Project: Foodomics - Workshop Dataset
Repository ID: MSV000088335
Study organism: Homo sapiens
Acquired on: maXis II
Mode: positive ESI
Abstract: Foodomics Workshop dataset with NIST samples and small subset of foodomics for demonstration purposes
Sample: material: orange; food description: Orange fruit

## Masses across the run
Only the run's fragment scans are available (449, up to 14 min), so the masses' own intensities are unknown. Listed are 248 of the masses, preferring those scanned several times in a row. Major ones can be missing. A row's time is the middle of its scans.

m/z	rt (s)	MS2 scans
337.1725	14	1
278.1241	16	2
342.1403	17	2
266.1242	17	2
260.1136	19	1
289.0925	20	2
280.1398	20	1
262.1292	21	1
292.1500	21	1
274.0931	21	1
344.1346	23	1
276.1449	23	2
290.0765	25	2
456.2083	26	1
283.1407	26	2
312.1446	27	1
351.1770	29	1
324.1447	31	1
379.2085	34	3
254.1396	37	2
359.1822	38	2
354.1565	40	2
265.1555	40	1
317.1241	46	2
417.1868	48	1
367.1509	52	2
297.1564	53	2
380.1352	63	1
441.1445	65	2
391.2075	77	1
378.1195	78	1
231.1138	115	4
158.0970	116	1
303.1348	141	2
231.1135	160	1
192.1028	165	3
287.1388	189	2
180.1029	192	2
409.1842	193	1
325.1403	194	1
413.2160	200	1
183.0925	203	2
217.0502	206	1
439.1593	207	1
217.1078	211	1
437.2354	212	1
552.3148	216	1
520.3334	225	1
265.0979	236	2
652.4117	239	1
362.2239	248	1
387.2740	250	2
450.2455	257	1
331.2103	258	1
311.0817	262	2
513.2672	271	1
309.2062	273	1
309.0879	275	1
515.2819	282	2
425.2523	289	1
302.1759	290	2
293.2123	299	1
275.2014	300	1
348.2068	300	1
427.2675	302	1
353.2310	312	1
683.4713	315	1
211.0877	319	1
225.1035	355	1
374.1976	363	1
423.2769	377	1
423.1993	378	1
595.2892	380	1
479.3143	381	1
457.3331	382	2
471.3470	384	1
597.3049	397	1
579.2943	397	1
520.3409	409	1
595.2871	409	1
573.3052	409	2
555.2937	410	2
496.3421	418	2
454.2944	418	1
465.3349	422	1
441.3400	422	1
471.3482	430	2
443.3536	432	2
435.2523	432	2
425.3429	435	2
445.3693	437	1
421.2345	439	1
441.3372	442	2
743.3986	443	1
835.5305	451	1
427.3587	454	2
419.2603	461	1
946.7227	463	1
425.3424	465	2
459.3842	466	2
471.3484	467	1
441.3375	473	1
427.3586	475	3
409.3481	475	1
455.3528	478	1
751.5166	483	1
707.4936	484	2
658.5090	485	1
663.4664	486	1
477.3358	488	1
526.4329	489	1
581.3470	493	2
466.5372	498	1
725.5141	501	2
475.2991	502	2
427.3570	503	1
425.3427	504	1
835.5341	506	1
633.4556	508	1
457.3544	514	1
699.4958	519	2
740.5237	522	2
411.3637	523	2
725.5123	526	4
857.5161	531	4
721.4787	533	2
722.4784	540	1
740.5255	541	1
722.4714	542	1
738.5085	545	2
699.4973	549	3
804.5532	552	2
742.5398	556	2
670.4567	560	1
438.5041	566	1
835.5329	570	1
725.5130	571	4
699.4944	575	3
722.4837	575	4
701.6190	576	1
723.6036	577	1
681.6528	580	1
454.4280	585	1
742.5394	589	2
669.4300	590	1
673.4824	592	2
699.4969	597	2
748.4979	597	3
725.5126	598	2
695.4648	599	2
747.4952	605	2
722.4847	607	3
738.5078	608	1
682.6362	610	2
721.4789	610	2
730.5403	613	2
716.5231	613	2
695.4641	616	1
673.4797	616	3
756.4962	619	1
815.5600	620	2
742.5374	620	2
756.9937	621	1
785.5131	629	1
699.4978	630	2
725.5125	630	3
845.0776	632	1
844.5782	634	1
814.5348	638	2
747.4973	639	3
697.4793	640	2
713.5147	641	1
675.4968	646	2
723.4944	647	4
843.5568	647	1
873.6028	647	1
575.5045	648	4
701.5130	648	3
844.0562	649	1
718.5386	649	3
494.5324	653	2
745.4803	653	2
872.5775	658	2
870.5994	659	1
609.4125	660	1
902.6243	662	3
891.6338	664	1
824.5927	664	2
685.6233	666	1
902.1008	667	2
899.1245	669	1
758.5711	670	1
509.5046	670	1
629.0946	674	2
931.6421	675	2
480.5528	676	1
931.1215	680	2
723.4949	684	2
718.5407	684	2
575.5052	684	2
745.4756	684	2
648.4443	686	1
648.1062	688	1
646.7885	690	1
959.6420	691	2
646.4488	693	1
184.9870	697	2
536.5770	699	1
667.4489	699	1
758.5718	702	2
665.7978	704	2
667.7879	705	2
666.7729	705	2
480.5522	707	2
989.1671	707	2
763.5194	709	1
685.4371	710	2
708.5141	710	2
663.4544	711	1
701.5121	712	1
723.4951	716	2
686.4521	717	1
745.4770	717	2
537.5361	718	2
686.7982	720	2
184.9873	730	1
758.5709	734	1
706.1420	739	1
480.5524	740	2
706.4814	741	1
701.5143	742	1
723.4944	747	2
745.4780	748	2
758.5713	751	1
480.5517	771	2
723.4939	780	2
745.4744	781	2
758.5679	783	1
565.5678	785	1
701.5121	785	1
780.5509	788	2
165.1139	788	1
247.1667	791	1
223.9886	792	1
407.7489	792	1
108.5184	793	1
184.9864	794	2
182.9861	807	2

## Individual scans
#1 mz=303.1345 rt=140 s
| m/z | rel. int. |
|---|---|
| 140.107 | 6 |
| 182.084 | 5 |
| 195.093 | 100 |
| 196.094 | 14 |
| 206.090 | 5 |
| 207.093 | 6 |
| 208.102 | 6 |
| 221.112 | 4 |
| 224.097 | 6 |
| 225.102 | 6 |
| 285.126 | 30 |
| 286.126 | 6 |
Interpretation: [M+H]+ of C16H18N2O4; best candidate, uncertain: Aspergillspin B, OCC(O)C(O)CC(O)c1nccc2c1[nH]c1ccccc12. (p = 0.63). Likely class: Harmala alkaloids.
Chance of each structure for C16H18N2O4 [M+H]+:
  Aspergillspin B, OCC(O)C(O)CC(O)c1nccc2c1[nH]c1ccccc12, p=0.63
  none of these, p=0.37
Peak formulas, by exact mass:
  140.107 C8H14NO+
  195.093 C13H11N2+
  207.093 C14H11N2+
  285.126 C16H17N2O3+ (loss of H2O)

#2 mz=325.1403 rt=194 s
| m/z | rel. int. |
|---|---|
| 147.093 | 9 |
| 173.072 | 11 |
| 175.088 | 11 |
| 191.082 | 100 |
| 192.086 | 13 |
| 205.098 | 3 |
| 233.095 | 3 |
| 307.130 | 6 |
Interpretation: [M+H]+ of C15H20N2O6, probably Quinoxalinedione + 2Methyl +, Cc1cc2[nH]c(=O)c(=O)n(CC(O)C(O)C(O)CO)c2cc1C. (p = 0.79). Likely class: Diazanaphthalenes.
Chance of each structure for C15H20N2O6 [M+H]+:
  Quinoxalinedione + 2Methyl +, Cc1cc2[nH]c(=O)c(=O)n(CC(O)C(O)C(O)CO)c2cc1C, p=0.79
  Cc1cc2[nH]c(=O)c(=O)[nH]c2c(CC(O)C(O)C(O)CO)c1C, p=0.05
  none of these, p=0.16
Peak formulas, by exact mass:
  147.093 C9H11N2+
  173.072 C10H9N2O+
  175.088 C10H11N2O+
  191.082 C10H11N2O2+ (*n1c(=O)c(=O)[nH]c2cc(C)c(C)cc21)
  307.130 C15H19N2O5+ (loss of H2O)

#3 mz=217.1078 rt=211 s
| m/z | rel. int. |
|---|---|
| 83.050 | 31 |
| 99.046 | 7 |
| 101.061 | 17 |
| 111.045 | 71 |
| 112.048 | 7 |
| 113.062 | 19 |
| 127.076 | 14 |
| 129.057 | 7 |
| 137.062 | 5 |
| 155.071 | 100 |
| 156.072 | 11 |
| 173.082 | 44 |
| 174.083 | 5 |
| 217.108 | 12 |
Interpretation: [M+H]+ of C10H16O5; best candidate, uncertain: Lactone G (AA-DEG), O=C1CCCCC(=O)OCCOCCO1. (p = 0.61).
Chance of each structure for C10H16O5 [M+H]+:
  Lactone G (AA-DEG), O=C1CCCCC(=O)OCCOCCO1, p=0.61
  none of these, p=0.39
Peak formulas, by exact mass:
  83.050 C5H7O+
  101.061 C5H9O2+
  111.045 C6H7O2+
  127.076 C7H11O2+ (loss of C3H6O3)
  155.071 C8H11O3+ (loss of C2H6O2)
  173.082 C8H13O4+ (loss of C2H4O)
  217.108 precursor

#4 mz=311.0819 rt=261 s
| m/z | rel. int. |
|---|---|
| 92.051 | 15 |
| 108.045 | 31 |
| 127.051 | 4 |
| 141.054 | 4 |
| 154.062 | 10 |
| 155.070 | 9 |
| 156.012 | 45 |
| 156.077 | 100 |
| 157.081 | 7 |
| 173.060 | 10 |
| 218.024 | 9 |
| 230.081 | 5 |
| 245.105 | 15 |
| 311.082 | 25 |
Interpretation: [M+H]+ of C12H14N4O4S, probably Sulfadimethoxine, COc1cc(NS(=O)(=O)c2ccc(N)cc2)nc(OC)n1. (p = 0.79). Likely class: Benzene and substituted derivatives.
Chance of each structure for C12H14N4O4S [M+H]+:
  Sulfadimethoxine, COc1cc(NS(=O)(=O)c2ccc(N)cc2)nc(OC)n1, p=0.79
  sulphamoprine, COc1cc(OC)nc(NS(=O)(=O)c2ccc(N)cc2)n1, p=0.09
  Sulfadoxine, COc1ncnc(NS(=O)(=O)c2ccc(N)cc2)c1OC, p=0.05
  none of these, p=0.07
Peak formulas, by exact mass:
  108.045 C6H6NO+
  154.062 C6H8N3O2+ (*Nc1cc(OC)nc(OC)n1)
  156.012 C6H6NO2S+ (*S(=O)(=O)c1ccc(N)cc1)
  156.077 C6H10N3O2+ (*Nc1cc(OC)nc(OC)n1)
  218.024 C6H8N3O4S+ (*S(=O)(=O)Nc1cc(OC)nc(OC)n1)
  245.105 C12H13N4O2+ (loss of H2O2S)
  311.082 precursor

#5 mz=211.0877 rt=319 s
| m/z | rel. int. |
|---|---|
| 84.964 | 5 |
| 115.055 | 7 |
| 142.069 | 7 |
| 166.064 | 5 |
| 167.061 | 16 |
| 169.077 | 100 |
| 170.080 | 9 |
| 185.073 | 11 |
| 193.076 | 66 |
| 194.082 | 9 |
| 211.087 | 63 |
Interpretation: Neutral formula C13H10N2O ([M+H]+); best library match 1-acetyl beta carboline, SMILES CC(=O)c1nccc2c1[nH]c1ccccc12. Belongs to Alkaloids and derivatives / Harmala alkaloids.
Peak formulas, by exact mass:
  167.061 C11H7N2+ (loss of C2H4O)
  169.077 C11H9N2+ (loss of C2H2O)
  193.076 C13H9N2+ (loss of H2O)
  211.087 precursor

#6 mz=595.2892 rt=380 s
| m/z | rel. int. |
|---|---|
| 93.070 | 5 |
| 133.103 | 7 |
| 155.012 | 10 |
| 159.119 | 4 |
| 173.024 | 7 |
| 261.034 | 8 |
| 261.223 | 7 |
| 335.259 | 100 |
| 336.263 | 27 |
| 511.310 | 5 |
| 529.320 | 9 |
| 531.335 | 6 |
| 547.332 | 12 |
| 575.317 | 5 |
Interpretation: Likely the lipid LPI 18:3 (C27H47O12P, [M+H]+). (p = 0.75).
Peak formulas, by exact mass:
  93.070 C7H9+
  155.012 C3H8O5P+
  261.223 C18H29O+
  335.259 C21H35O3+

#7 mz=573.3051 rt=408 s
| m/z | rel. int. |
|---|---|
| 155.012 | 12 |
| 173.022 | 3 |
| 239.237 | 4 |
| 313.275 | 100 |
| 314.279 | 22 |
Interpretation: Likely the lipid LPI 16:0 (C25H49O12P, [M+H]+). (p = 0.90).
Peak formulas, by exact mass:
  155.012 C3H8O5P+
  313.275 C19H37O3+

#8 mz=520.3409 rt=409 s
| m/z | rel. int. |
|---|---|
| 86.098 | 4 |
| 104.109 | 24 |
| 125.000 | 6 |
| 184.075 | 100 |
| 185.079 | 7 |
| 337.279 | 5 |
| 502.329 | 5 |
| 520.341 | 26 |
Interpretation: Lipid: LPC 18:2 (C26H50NO7P, [M+H]+).
Peak formulas, by exact mass:
  86.098 C5H12N+
  104.109 C5H14NO+
  125.000 C2H6O4P+
  184.075 C5H15NO4P+
  520.341 precursor

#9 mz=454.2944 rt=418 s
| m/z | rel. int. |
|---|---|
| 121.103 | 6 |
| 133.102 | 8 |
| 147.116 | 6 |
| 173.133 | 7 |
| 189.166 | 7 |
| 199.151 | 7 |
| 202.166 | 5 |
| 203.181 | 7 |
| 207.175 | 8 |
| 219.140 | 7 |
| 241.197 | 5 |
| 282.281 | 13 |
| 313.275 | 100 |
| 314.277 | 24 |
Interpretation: Level 3: LPE 16:0 | C21H44NO7P | [M+H]+.
Peak formulas, by exact mass:
  121.103 C9H13+
  133.102 C10H13+
  173.133 C13H17+
  203.181 C15H23+
  207.175 C14H23O+
  219.140 C14H19O2+
  241.197 C18H25+
  282.281 C18H36NO+
  313.275 C19H37O3+

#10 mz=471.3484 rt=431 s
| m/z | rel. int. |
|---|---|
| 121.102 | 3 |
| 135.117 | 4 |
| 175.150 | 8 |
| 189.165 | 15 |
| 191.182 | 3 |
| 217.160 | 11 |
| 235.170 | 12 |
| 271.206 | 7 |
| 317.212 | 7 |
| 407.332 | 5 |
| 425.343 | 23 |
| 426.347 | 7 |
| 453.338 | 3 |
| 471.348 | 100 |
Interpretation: [M+H]+ of C30H46O4; best candidate, uncertain: enoxolone, CC1(C(=O)O)CCC2(C)CCC3(C)C(=CC(=O)C4C5(C)CCC(O)C(C)(C)C5CCC43C)C2C1. (p = 0.60).
Chance of each structure for C30H46O4 [M+H]+:
  enoxolone, CC1(C(=O)O)CCC2(C)CCC3(C)C(=CC(=O)C4C5(C)CCC(O)C(C)(C)C5CCC43C)C2C1, p=0.60
  Obtusilin, CC1CCC2(C(=O)O)CCC3(C)C(=CC(=O)C4C5(C)CCC(O)C(C)(C)C5CCC43C)C2C1C, p=0.07
  CC1(C)CCC2(C(=O)O)CCC3(C)C(=CC(=O)C4C5(C)CCC(O)C(C)(C)C5CCC43C)C2C1, p=0.05
  none of these, p=0.28
Peak formulas, by exact mass:
  121.102 C9H13+
  135.117 C10H15+
  175.150 C13H19+
  189.165 C14H21+
  217.160 C15H21O+
  235.170 C15H23O2+
  271.206 C19H27O+
  317.212 C20H29O3+
  407.332 C29H43O+ (loss of CH2O2 + H2O)
  425.343 C29H45O2+ (loss of CH2O2)
  453.338 C30H45O3+ (loss of H2O)
  471.348 precursor

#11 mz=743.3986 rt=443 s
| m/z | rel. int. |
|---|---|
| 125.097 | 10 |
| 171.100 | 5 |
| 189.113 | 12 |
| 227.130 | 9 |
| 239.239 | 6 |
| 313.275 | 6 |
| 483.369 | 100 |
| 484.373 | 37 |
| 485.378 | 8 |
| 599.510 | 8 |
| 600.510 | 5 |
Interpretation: Tentatively the lipid PI 25:1;O2 (C34H63O15P, [M+H]+). (p = 0.67).
Peak formulas, by exact mass:
  125.097 C8H13O+
  189.113 C9H17O4+
  227.130 C12H19O4+
  239.239 C16H31O+
  313.275 C19H37O3+
  483.369 C28H51O6+

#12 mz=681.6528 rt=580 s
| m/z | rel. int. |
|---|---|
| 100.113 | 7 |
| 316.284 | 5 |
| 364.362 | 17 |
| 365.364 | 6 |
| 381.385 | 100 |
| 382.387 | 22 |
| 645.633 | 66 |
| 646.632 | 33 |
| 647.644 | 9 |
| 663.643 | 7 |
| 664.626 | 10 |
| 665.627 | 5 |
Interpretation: [M+H]+ of C42H84N2O4; a weak lead is CCCCCCC(O)CCCCCCCCCCC(=O)NCCCCCCNC(=O)CCCCCCCCCCC(O)CCCCCC or something close to it. (p = 0.51). Likely class: Fatty Acyls.
Peak formulas, by exact mass:
  100.113 C6H14N+
  381.385 C24H49N2O+
  645.633 C42H81N2O2+ (loss of 2 H2O)
  663.643 C42H83N2O3+ (loss of H2O)
  664.626 C42H82NO4+ (loss of NH3)

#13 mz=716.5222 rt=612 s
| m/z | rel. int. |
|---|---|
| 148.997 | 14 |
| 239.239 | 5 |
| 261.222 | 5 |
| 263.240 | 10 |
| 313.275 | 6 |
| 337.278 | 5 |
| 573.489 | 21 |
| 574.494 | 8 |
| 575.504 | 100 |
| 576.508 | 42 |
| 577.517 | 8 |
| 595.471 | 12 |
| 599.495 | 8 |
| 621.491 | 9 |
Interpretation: Fragments are those of a phosphatidylethanolamine. Mass fits PE 34:2, C39H74NO8P, as [M+H]+.
Peak formulas, by exact mass:
  239.239 C16H31O+
  261.222 C18H29O+
  313.275 C19H37O3+
  573.489 C37H65O4+
  575.504 C37H67O4+
  595.471 C32H68O7P+

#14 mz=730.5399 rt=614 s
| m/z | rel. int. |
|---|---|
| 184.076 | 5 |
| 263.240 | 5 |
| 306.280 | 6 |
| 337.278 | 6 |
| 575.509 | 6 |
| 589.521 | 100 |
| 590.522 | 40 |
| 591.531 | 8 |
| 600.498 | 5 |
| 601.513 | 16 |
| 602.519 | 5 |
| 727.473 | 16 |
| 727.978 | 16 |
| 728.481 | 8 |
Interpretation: Fragments are those of a phosphatidylethanolamine. Mass fits PE 35:2, C40H76NO8P, as [M+H]+. Sum composition; the individual chains are not resolved.
Peak formulas, by exact mass:
  263.240 C18H31O+
  306.280 C20H36NO+
  575.509 C37H67O4+
  589.521 C38H69O4+

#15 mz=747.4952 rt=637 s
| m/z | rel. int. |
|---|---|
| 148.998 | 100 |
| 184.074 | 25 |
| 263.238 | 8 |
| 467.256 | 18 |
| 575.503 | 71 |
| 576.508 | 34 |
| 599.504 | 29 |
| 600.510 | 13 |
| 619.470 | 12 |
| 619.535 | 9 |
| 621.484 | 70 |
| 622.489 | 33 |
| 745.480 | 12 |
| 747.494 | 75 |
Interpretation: [M+Na]+ of C41H73O8P; a weak lead is CCCCCC=CCC=CCCCCCCCC(=O)OCC(COP(=O)(O)OCC)OC(=O)CCCCCCCC=CCC=CCCCCC or something close to it. (p = 0.52).
Peak formulas, by exact mass:
  148.998 C2H7NaO4P+
  263.238 C18H31O+
  575.503 C35H68NaO4+
  619.535 C39H71O5+
  747.494 precursor

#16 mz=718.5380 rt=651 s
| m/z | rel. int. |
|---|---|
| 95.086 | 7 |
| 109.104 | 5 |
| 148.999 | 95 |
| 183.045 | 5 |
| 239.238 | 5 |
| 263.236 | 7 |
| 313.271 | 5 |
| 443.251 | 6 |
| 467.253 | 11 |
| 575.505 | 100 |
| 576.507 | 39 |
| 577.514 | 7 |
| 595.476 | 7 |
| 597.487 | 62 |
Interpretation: [M+NH4]+ of C39H73O8P: 1-palmitoyl-2-linoleoyl-glycero-3-phosphoethanol, CCCCCC=CCC=CCCCCCCCC(=O)OC(COC(=O)CCCCCCCCCCCCCCC)COP(=O)(O)OCC, or an isomer much like it. (p = 0.93). Likely class: Glycerophospholipids.
Chance of each structure for C39H73O8P [M+NH4]+:
  1-palmitoyl-2-linoleoyl-glycero-3-phosphoethanol, CCCCCC=CCC=CCCCCCCCC(=O)OC(COC(=O)CCCCCCCCCCCCCCC)COP(=O)(O)OCC, p=0.42
  CCCCCC=CCC=CCCCCCCCC(=O)OCC(COP(=O)(O)OCC)OC(=O)CCCCCCCCCCCCCCC, p=0.08
  none of these, p=0.50
Peak formulas, by exact mass:
  95.086 C7H11+
  183.045 C12H7O2+
  239.238 C16H31O+
  575.505 C37H67O4+
  597.487 C32H70O7P+

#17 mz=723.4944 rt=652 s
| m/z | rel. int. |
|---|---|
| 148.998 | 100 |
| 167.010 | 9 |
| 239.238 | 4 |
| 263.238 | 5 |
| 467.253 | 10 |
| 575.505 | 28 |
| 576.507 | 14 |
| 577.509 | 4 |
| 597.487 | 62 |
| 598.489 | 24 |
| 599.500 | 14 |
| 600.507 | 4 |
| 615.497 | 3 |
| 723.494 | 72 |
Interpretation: Appears at about the same time as scan 16, and the two masses fit one molecule, C39H73O8P, as [M+NH4]+ there and [M+Na]+ here. Going by this scan only: [M+Na]+ of C39H73O8P; a weak lead is CCCCCC=CCC=CCCCCCCCC(=O)OCC(COP(=O)(O)OCC)OC(=O)CCCCCCCCCCCCCCC or something close to it. (p = 0.53). Likely class: Glycerophospholipids.
Peak formulas, by exact mass:
  148.998 C2H7NaO4P+
  263.238 C18H31O+
  723.494 precursor

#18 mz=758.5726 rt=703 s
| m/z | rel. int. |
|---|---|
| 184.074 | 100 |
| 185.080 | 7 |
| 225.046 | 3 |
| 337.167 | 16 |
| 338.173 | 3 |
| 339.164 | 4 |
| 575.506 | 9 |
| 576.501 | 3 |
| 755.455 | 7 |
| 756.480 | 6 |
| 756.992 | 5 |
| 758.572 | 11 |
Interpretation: Lipid: PC 34:2 (C42H80NO8P, [M+H]+).
Peak formulas, by exact mass:
  184.074 C5H15NO4P+
  575.506 C37H67O4+
  758.572 precursor

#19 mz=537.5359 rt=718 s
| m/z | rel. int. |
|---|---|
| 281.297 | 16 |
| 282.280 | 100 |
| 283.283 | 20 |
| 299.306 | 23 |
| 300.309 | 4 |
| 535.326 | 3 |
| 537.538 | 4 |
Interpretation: [M+H]+ of C34H68N2O2; a weak lead is N-[2-(hexadecanoylamino)ethyl]hexadecanamide, CCCCCCCCCCCCCCCC(=O)NCCNC(=O)CCCCCCCCCCCCCCC or something close to it. (p = 0.68). Likely class: Fatty Acyls.
Peak formulas, by exact mass:
  281.297 C18H37N2+
  282.280 C18H36NO+
  299.306 C18H39N2O+
  537.538 precursor

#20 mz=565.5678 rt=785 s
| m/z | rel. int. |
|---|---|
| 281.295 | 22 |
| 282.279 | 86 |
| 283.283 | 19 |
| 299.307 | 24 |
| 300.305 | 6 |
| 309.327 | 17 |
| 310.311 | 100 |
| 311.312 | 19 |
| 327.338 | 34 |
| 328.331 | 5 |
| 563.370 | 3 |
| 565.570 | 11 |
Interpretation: [M+H]+ of C36H72N2O2; a weak lead is N-[2-(hexadecanoylamino)ethyl]octadecanamide, CCCCCCCCCCCCCCCCCC(=O)NCCNC(=O)CCCCCCCCCCCCCCC or something close to it. (p = 0.52). Likely class: Fatty Acyls.
Chance of each structure for C36H72N2O2 [M+H]+:
  N-[2-(hexadecanoylamino)ethyl]octadecanamide, CCCCCCCCCCCCCCCCCC(=O)NCCNC(=O)CCCCCCCCCCCCCCC, p=0.43
  none of these, p=0.57
Peak formulas, by exact mass:
  282.279 C18H36NO+
  299.307 C18H39N2O+
  309.327 C20H41N2+
  310.311 C20H40NO+
  327.338 C20H43N2O+
  565.570 precursor

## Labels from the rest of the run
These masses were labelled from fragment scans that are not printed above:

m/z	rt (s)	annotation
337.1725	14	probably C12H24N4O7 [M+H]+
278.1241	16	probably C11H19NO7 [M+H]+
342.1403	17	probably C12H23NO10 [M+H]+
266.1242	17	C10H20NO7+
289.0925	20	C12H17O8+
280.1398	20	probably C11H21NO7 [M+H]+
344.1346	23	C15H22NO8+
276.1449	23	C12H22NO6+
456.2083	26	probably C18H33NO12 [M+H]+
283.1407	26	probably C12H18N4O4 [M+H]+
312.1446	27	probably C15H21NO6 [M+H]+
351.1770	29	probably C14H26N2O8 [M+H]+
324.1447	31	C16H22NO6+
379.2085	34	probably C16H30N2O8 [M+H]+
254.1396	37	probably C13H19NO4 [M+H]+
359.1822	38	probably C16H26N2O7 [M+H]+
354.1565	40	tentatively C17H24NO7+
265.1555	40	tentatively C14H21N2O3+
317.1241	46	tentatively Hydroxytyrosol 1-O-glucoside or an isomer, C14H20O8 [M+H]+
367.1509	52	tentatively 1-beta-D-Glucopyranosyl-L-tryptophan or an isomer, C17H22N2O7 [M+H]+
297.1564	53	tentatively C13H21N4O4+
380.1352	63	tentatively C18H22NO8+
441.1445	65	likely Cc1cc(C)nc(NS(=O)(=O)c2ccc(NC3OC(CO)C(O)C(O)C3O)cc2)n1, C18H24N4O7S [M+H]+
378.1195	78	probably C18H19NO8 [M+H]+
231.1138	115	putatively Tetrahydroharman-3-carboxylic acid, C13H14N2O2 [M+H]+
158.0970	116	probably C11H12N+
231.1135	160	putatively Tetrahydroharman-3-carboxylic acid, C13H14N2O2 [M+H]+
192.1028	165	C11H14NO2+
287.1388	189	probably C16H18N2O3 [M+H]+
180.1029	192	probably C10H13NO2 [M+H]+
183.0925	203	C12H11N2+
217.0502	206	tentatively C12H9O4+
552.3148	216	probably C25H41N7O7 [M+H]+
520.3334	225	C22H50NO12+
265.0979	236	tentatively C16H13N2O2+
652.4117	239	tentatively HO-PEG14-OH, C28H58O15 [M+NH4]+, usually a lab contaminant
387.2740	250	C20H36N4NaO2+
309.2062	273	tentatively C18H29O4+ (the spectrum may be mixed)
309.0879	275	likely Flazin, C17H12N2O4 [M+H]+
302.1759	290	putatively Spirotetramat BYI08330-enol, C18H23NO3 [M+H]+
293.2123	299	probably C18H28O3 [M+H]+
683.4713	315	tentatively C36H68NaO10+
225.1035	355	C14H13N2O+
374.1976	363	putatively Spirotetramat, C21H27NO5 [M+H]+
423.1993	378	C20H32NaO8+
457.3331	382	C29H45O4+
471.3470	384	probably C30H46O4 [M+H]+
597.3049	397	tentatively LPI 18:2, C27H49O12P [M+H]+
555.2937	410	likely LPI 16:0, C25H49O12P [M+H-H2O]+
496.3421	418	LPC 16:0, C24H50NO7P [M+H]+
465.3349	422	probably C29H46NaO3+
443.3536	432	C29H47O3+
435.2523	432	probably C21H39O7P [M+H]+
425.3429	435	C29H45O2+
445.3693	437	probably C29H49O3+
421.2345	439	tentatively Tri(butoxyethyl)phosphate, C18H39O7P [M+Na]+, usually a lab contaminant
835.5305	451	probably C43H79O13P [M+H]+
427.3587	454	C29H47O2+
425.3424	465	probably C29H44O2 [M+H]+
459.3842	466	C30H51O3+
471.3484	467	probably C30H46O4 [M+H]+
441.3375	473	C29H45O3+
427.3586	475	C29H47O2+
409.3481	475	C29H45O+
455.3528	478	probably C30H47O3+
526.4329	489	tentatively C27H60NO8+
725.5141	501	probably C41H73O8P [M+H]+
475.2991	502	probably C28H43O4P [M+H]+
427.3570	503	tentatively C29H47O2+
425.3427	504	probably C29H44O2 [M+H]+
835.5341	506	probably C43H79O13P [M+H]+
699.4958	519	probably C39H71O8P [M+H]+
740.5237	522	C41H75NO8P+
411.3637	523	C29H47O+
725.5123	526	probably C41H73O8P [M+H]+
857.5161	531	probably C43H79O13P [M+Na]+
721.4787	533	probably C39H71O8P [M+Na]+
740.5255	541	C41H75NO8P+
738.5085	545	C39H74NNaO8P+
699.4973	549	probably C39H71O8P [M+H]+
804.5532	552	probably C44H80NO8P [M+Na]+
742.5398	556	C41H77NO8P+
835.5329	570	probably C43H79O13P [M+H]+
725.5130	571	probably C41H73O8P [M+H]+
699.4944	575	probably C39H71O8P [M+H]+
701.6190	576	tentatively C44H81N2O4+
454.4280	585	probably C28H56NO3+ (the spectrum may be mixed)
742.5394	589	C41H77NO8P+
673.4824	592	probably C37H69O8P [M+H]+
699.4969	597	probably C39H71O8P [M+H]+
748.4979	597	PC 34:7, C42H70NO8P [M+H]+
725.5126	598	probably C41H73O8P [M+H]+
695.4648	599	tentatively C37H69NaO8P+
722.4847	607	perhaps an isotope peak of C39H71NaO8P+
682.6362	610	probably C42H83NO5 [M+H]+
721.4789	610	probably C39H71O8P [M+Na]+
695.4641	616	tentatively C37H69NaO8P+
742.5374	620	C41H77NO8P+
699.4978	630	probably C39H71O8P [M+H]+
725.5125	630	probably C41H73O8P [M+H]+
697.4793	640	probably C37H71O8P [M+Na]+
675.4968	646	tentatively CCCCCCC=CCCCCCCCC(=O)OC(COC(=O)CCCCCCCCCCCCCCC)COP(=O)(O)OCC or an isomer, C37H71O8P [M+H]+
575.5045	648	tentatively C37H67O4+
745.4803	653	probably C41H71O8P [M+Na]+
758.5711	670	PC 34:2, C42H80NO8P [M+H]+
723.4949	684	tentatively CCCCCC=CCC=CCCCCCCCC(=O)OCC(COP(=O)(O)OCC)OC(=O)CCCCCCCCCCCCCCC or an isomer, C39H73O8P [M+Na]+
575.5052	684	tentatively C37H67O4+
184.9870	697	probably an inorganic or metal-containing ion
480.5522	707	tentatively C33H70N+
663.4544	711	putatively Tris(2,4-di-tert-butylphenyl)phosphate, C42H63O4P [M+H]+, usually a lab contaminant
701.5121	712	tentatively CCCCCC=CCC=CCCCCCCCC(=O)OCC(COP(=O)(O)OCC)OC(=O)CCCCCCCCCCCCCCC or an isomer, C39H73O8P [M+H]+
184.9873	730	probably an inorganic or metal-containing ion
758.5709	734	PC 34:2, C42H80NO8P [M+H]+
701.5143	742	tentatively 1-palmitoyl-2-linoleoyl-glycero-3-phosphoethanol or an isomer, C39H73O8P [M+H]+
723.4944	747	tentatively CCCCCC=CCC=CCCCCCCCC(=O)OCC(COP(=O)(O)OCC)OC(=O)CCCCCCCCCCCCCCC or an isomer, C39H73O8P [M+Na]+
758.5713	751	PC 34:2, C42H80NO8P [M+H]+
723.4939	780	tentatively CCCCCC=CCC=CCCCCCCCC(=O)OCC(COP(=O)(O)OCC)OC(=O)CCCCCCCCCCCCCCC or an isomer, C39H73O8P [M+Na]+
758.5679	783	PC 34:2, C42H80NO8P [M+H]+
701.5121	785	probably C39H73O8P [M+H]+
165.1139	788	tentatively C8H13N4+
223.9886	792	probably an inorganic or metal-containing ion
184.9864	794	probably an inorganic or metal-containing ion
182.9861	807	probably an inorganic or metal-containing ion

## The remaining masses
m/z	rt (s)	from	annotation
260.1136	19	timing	probably [M+H-H2O]+ of the molecule that gives 278.1241 (C11H19NO7)
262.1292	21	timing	probably [M+H-H2O]+ of the molecule that gives 280.1398 (C11H21NO7)
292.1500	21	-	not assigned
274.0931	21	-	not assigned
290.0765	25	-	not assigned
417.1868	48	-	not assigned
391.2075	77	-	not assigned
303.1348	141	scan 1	tentatively Aspergillspin B, C16H18N2O4 [M+H]+
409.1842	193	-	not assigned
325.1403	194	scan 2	likely Quinoxalinedione + 2Methyl +, C15H20N2O6 [M+H]+
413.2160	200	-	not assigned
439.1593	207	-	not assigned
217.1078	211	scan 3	tentatively Lactone G (AA-DEG), C10H16O5 [M+H]+, usually a lab contaminant
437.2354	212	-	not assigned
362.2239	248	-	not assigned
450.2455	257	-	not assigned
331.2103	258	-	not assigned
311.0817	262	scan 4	likely Sulfadimethoxine, C12H14N4O4S [M+H]+, often an added standard
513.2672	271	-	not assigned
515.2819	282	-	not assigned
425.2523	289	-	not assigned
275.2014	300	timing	probably [M+H-H2O]+ of the molecule that gives 293.2123 (C18H28O3)
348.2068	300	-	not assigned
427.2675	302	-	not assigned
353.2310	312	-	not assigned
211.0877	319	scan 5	putatively 1-acetyl beta carboline, C13H10N2O [M+H]+
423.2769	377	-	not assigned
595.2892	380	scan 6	likely LPI 18:3, C27H47O12P [M+H]+
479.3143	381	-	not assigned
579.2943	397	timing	probably [M+H-H2O]+ of the molecule that gives 597.3049 (tentatively LPI 18:2)
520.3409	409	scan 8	LPC 18:2, C26H50NO7P [M+H]+
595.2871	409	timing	probably [M+Na]+ of the molecule that gives 573.3052 (likely LPI 16:0)
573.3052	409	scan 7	likely LPI 16:0, C25H49O12P [M+H]+
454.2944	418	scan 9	LPE 16:0, C21H44NO7P [M+H]+
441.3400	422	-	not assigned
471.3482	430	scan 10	tentatively enoxolone, C30H46O4 [M+H]+
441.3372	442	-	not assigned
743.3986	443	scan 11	tentatively PI 25:1;O2, C34H63O15P [M+H]+
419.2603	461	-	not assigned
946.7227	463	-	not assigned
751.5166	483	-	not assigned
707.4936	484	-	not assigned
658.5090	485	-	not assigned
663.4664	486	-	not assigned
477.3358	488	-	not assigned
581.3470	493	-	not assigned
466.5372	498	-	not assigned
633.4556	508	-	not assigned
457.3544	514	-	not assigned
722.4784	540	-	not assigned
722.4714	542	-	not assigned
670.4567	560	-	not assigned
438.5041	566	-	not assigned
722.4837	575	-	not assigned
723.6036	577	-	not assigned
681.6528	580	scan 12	tentatively CCCCCCC(O)CCCCCCCCCCC(=O)NCCCCCCNC(=O)CCCCCCCCCCC(O)CCCCCC or an isomer, C42H84N2O4 [M+H]+, usually a lab contaminant
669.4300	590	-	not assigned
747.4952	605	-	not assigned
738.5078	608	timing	probably [M+Na]+ of the molecule that gives 716.5231 (PE 34:2)
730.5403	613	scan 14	PE 35:2, C40H76NO8P [M+H]+
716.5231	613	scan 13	PE 34:2, C39H74NO8P [M+H]+
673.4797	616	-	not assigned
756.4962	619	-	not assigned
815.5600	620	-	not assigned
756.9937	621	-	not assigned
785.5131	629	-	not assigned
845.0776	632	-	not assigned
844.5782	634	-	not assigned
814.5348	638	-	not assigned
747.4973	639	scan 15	tentatively CCCCCC=CCC=CCCCCCCCC(=O)OCC(COP(=O)(O)OCC)OC(=O)CCCCCCCC=CCC=CCCCCC or an isomer, C41H73O8P [M+Na]+
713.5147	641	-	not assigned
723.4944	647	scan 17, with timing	tentatively CCCCCC=CCC=CCCCCCCCC(=O)OCC(COP(=O)(O)OCC)OC(=O)CCCCCCCCCCCCCCC or an isomer, C39H73O8P [M+Na]+, though it may just be [M+Na]+ of the molecule that gives 718.5386 (C39H73O8P)
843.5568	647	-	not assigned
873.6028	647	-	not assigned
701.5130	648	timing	probably [M+H]+ of the molecule that gives 718.5386 (C39H73O8P)
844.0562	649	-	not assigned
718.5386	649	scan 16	1-palmitoyl-2-linoleoyl-glycero-3-phosphoethanol or an isomer, C39H73O8P [M+NH4]+
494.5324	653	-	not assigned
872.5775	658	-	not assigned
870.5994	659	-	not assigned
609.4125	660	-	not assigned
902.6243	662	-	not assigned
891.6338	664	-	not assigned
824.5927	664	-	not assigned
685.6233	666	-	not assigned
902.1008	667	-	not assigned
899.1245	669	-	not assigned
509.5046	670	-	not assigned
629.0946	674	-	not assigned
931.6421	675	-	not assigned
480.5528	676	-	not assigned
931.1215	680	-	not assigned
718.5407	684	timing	probably [M+NH4]+ of the molecule that gives 723.4949 (C39H73O8P)
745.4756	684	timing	probably [M+2Na-H]+ of the molecule that gives 723.4949 (C39H73O8P)
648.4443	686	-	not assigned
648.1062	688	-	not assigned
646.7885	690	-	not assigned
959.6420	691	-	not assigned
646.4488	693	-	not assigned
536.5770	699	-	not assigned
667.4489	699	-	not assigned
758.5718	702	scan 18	PC 34:2, C42H80NO8P [M+H]+
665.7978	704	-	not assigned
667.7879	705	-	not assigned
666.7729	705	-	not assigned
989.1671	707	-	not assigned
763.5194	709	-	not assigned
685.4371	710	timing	probably [M+Na]+ of the molecule that gives 663.4544 (putatively Tris(2,4-di-tert-butylphenyl)phosphate), usually a lab contaminant
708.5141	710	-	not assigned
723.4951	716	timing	probably [M+Na]+ of the molecule that gives 701.5121 (C39H73O8P)
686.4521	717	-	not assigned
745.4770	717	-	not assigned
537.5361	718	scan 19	tentatively N-[2-(hexadecanoylamino)ethyl]hexadecanamide or an isomer, C34H68N2O2 [M+H]+, usually a lab contaminant
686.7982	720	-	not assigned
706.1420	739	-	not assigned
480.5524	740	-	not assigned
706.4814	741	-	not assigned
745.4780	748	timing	probably [M+2Na-H]+ of the molecule that gives 723.4944 (C39H73O8P)
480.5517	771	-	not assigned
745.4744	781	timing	probably [M+2Na-H]+ of the molecule that gives 723.4939 (C39H73O8P)
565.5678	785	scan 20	tentatively N-[2-(hexadecanoylamino)ethyl]octadecanamide or an isomer, C36H72N2O2 [M+H]+, usually a lab contaminant
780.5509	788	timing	probably [M+Na]+ of the molecule that gives 758.5679 (PC 34:2)
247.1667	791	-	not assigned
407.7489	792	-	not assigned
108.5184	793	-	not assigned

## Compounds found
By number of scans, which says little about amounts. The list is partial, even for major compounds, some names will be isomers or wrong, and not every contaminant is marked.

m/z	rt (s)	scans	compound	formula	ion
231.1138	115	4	putatively Tetrahydroharman-3-carboxylic acid	C13H14N2O2	[M+H]+
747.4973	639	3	tentatively CCCCCC=CCC=CCCCCCCCC(=O)OCC(COP(=O)(O)OCC)OC(=O)CCCCCCCC=CCC=CCCCCC or an isomer	C41H73O8P	[M+Na]+
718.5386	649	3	1-palmitoyl-2-linoleoyl-glycero-3-phosphoethanol or an isomer	C39H73O8P	[M+NH4]+
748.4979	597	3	PC 34:7	C42H70NO8P	[M+H]+
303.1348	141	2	tentatively Aspergillspin B	C16H18N2O4	[M+H]+
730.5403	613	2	PE 35:2	C40H76NO8P	[M+H]+
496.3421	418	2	LPC 16:0	C24H50NO7P	[M+H]+
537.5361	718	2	tentatively N-[2-(hexadecanoylamino)ethyl]hexadecanamide or an isomer, usually a lab contaminant	C34H68N2O2	[M+H]+
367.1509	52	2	tentatively 1-beta-D-Glucopyranosyl-L-tryptophan or an isomer	C17H22N2O7	[M+H]+
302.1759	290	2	putatively Spirotetramat BYI08330-enol	C18H23NO3	[M+H]+
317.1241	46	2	tentatively Hydroxytyrosol 1-O-glucoside or an isomer	C14H20O8	[M+H]+
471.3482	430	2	tentatively enoxolone	C30H46O4	[M+H]+
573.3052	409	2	likely LPI 16:0	C25H49O12P	[M+H]+
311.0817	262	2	likely Sulfadimethoxine, often an added standard	C12H14N4O4S	[M+H]+
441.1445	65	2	likely Cc1cc(C)nc(NS(=O)(=O)c2ccc(NC3OC(CO)C(O)C(O)C3O)cc2)n1	C18H24N4O7S	[M+H]+
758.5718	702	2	PC 34:2	C42H80NO8P	[M+H]+
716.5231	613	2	PE 34:2	C39H74NO8P	[M+H]+
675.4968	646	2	tentatively CCCCCCC=CCCCCCCCC(=O)OC(COC(=O)CCCCCCCCCCCCCCC)COP(=O)(O)OCC or an isomer	C37H71O8P	[M+H]+
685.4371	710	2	putatively Tris(2,4-di-tert-butylphenyl)phosphate, usually a lab contaminant	C42H63O4P	probably [M+Na]+
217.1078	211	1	tentatively Lactone G (AA-DEG), usually a lab contaminant	C10H16O5	[M+H]+
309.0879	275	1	likely Flazin	C17H12N2O4	[M+H]+
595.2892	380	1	likely LPI 18:3	C27H47O12P	[M+H]+
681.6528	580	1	tentatively CCCCCCC(O)CCCCCCCCCCC(=O)NCCCCCCNC(=O)CCCCCCCCCCC(O)CCCCCC or an isomer, usually a lab contaminant	C42H84N2O4	[M+H]+
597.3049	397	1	tentatively LPI 18:2	C27H49O12P	[M+H]+
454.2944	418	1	LPE 16:0	C21H44NO7P	[M+H]+
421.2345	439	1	tentatively Tri(butoxyethyl)phosphate, usually a lab contaminant	C18H39O7P	[M+Na]+
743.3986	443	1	tentatively PI 25:1;O2	C34H63O15P	[M+H]+
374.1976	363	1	putatively Spirotetramat	C21H27NO5	[M+H]+
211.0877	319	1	putatively 1-acetyl beta carboline	C13H10N2O	[M+H]+
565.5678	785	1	tentatively N-[2-(hexadecanoylamino)ethyl]octadecanamide or an isomer, usually a lab contaminant	C36H72N2O2	[M+H]+
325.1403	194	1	likely Quinoxalinedione + 2Methyl +	C15H20N2O6	[M+H]+
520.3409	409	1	LPC 18:2	C26H50NO7P	[M+H]+
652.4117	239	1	tentatively HO-PEG14-OH, usually a lab contaminant	C28H58O15	[M+NH4]+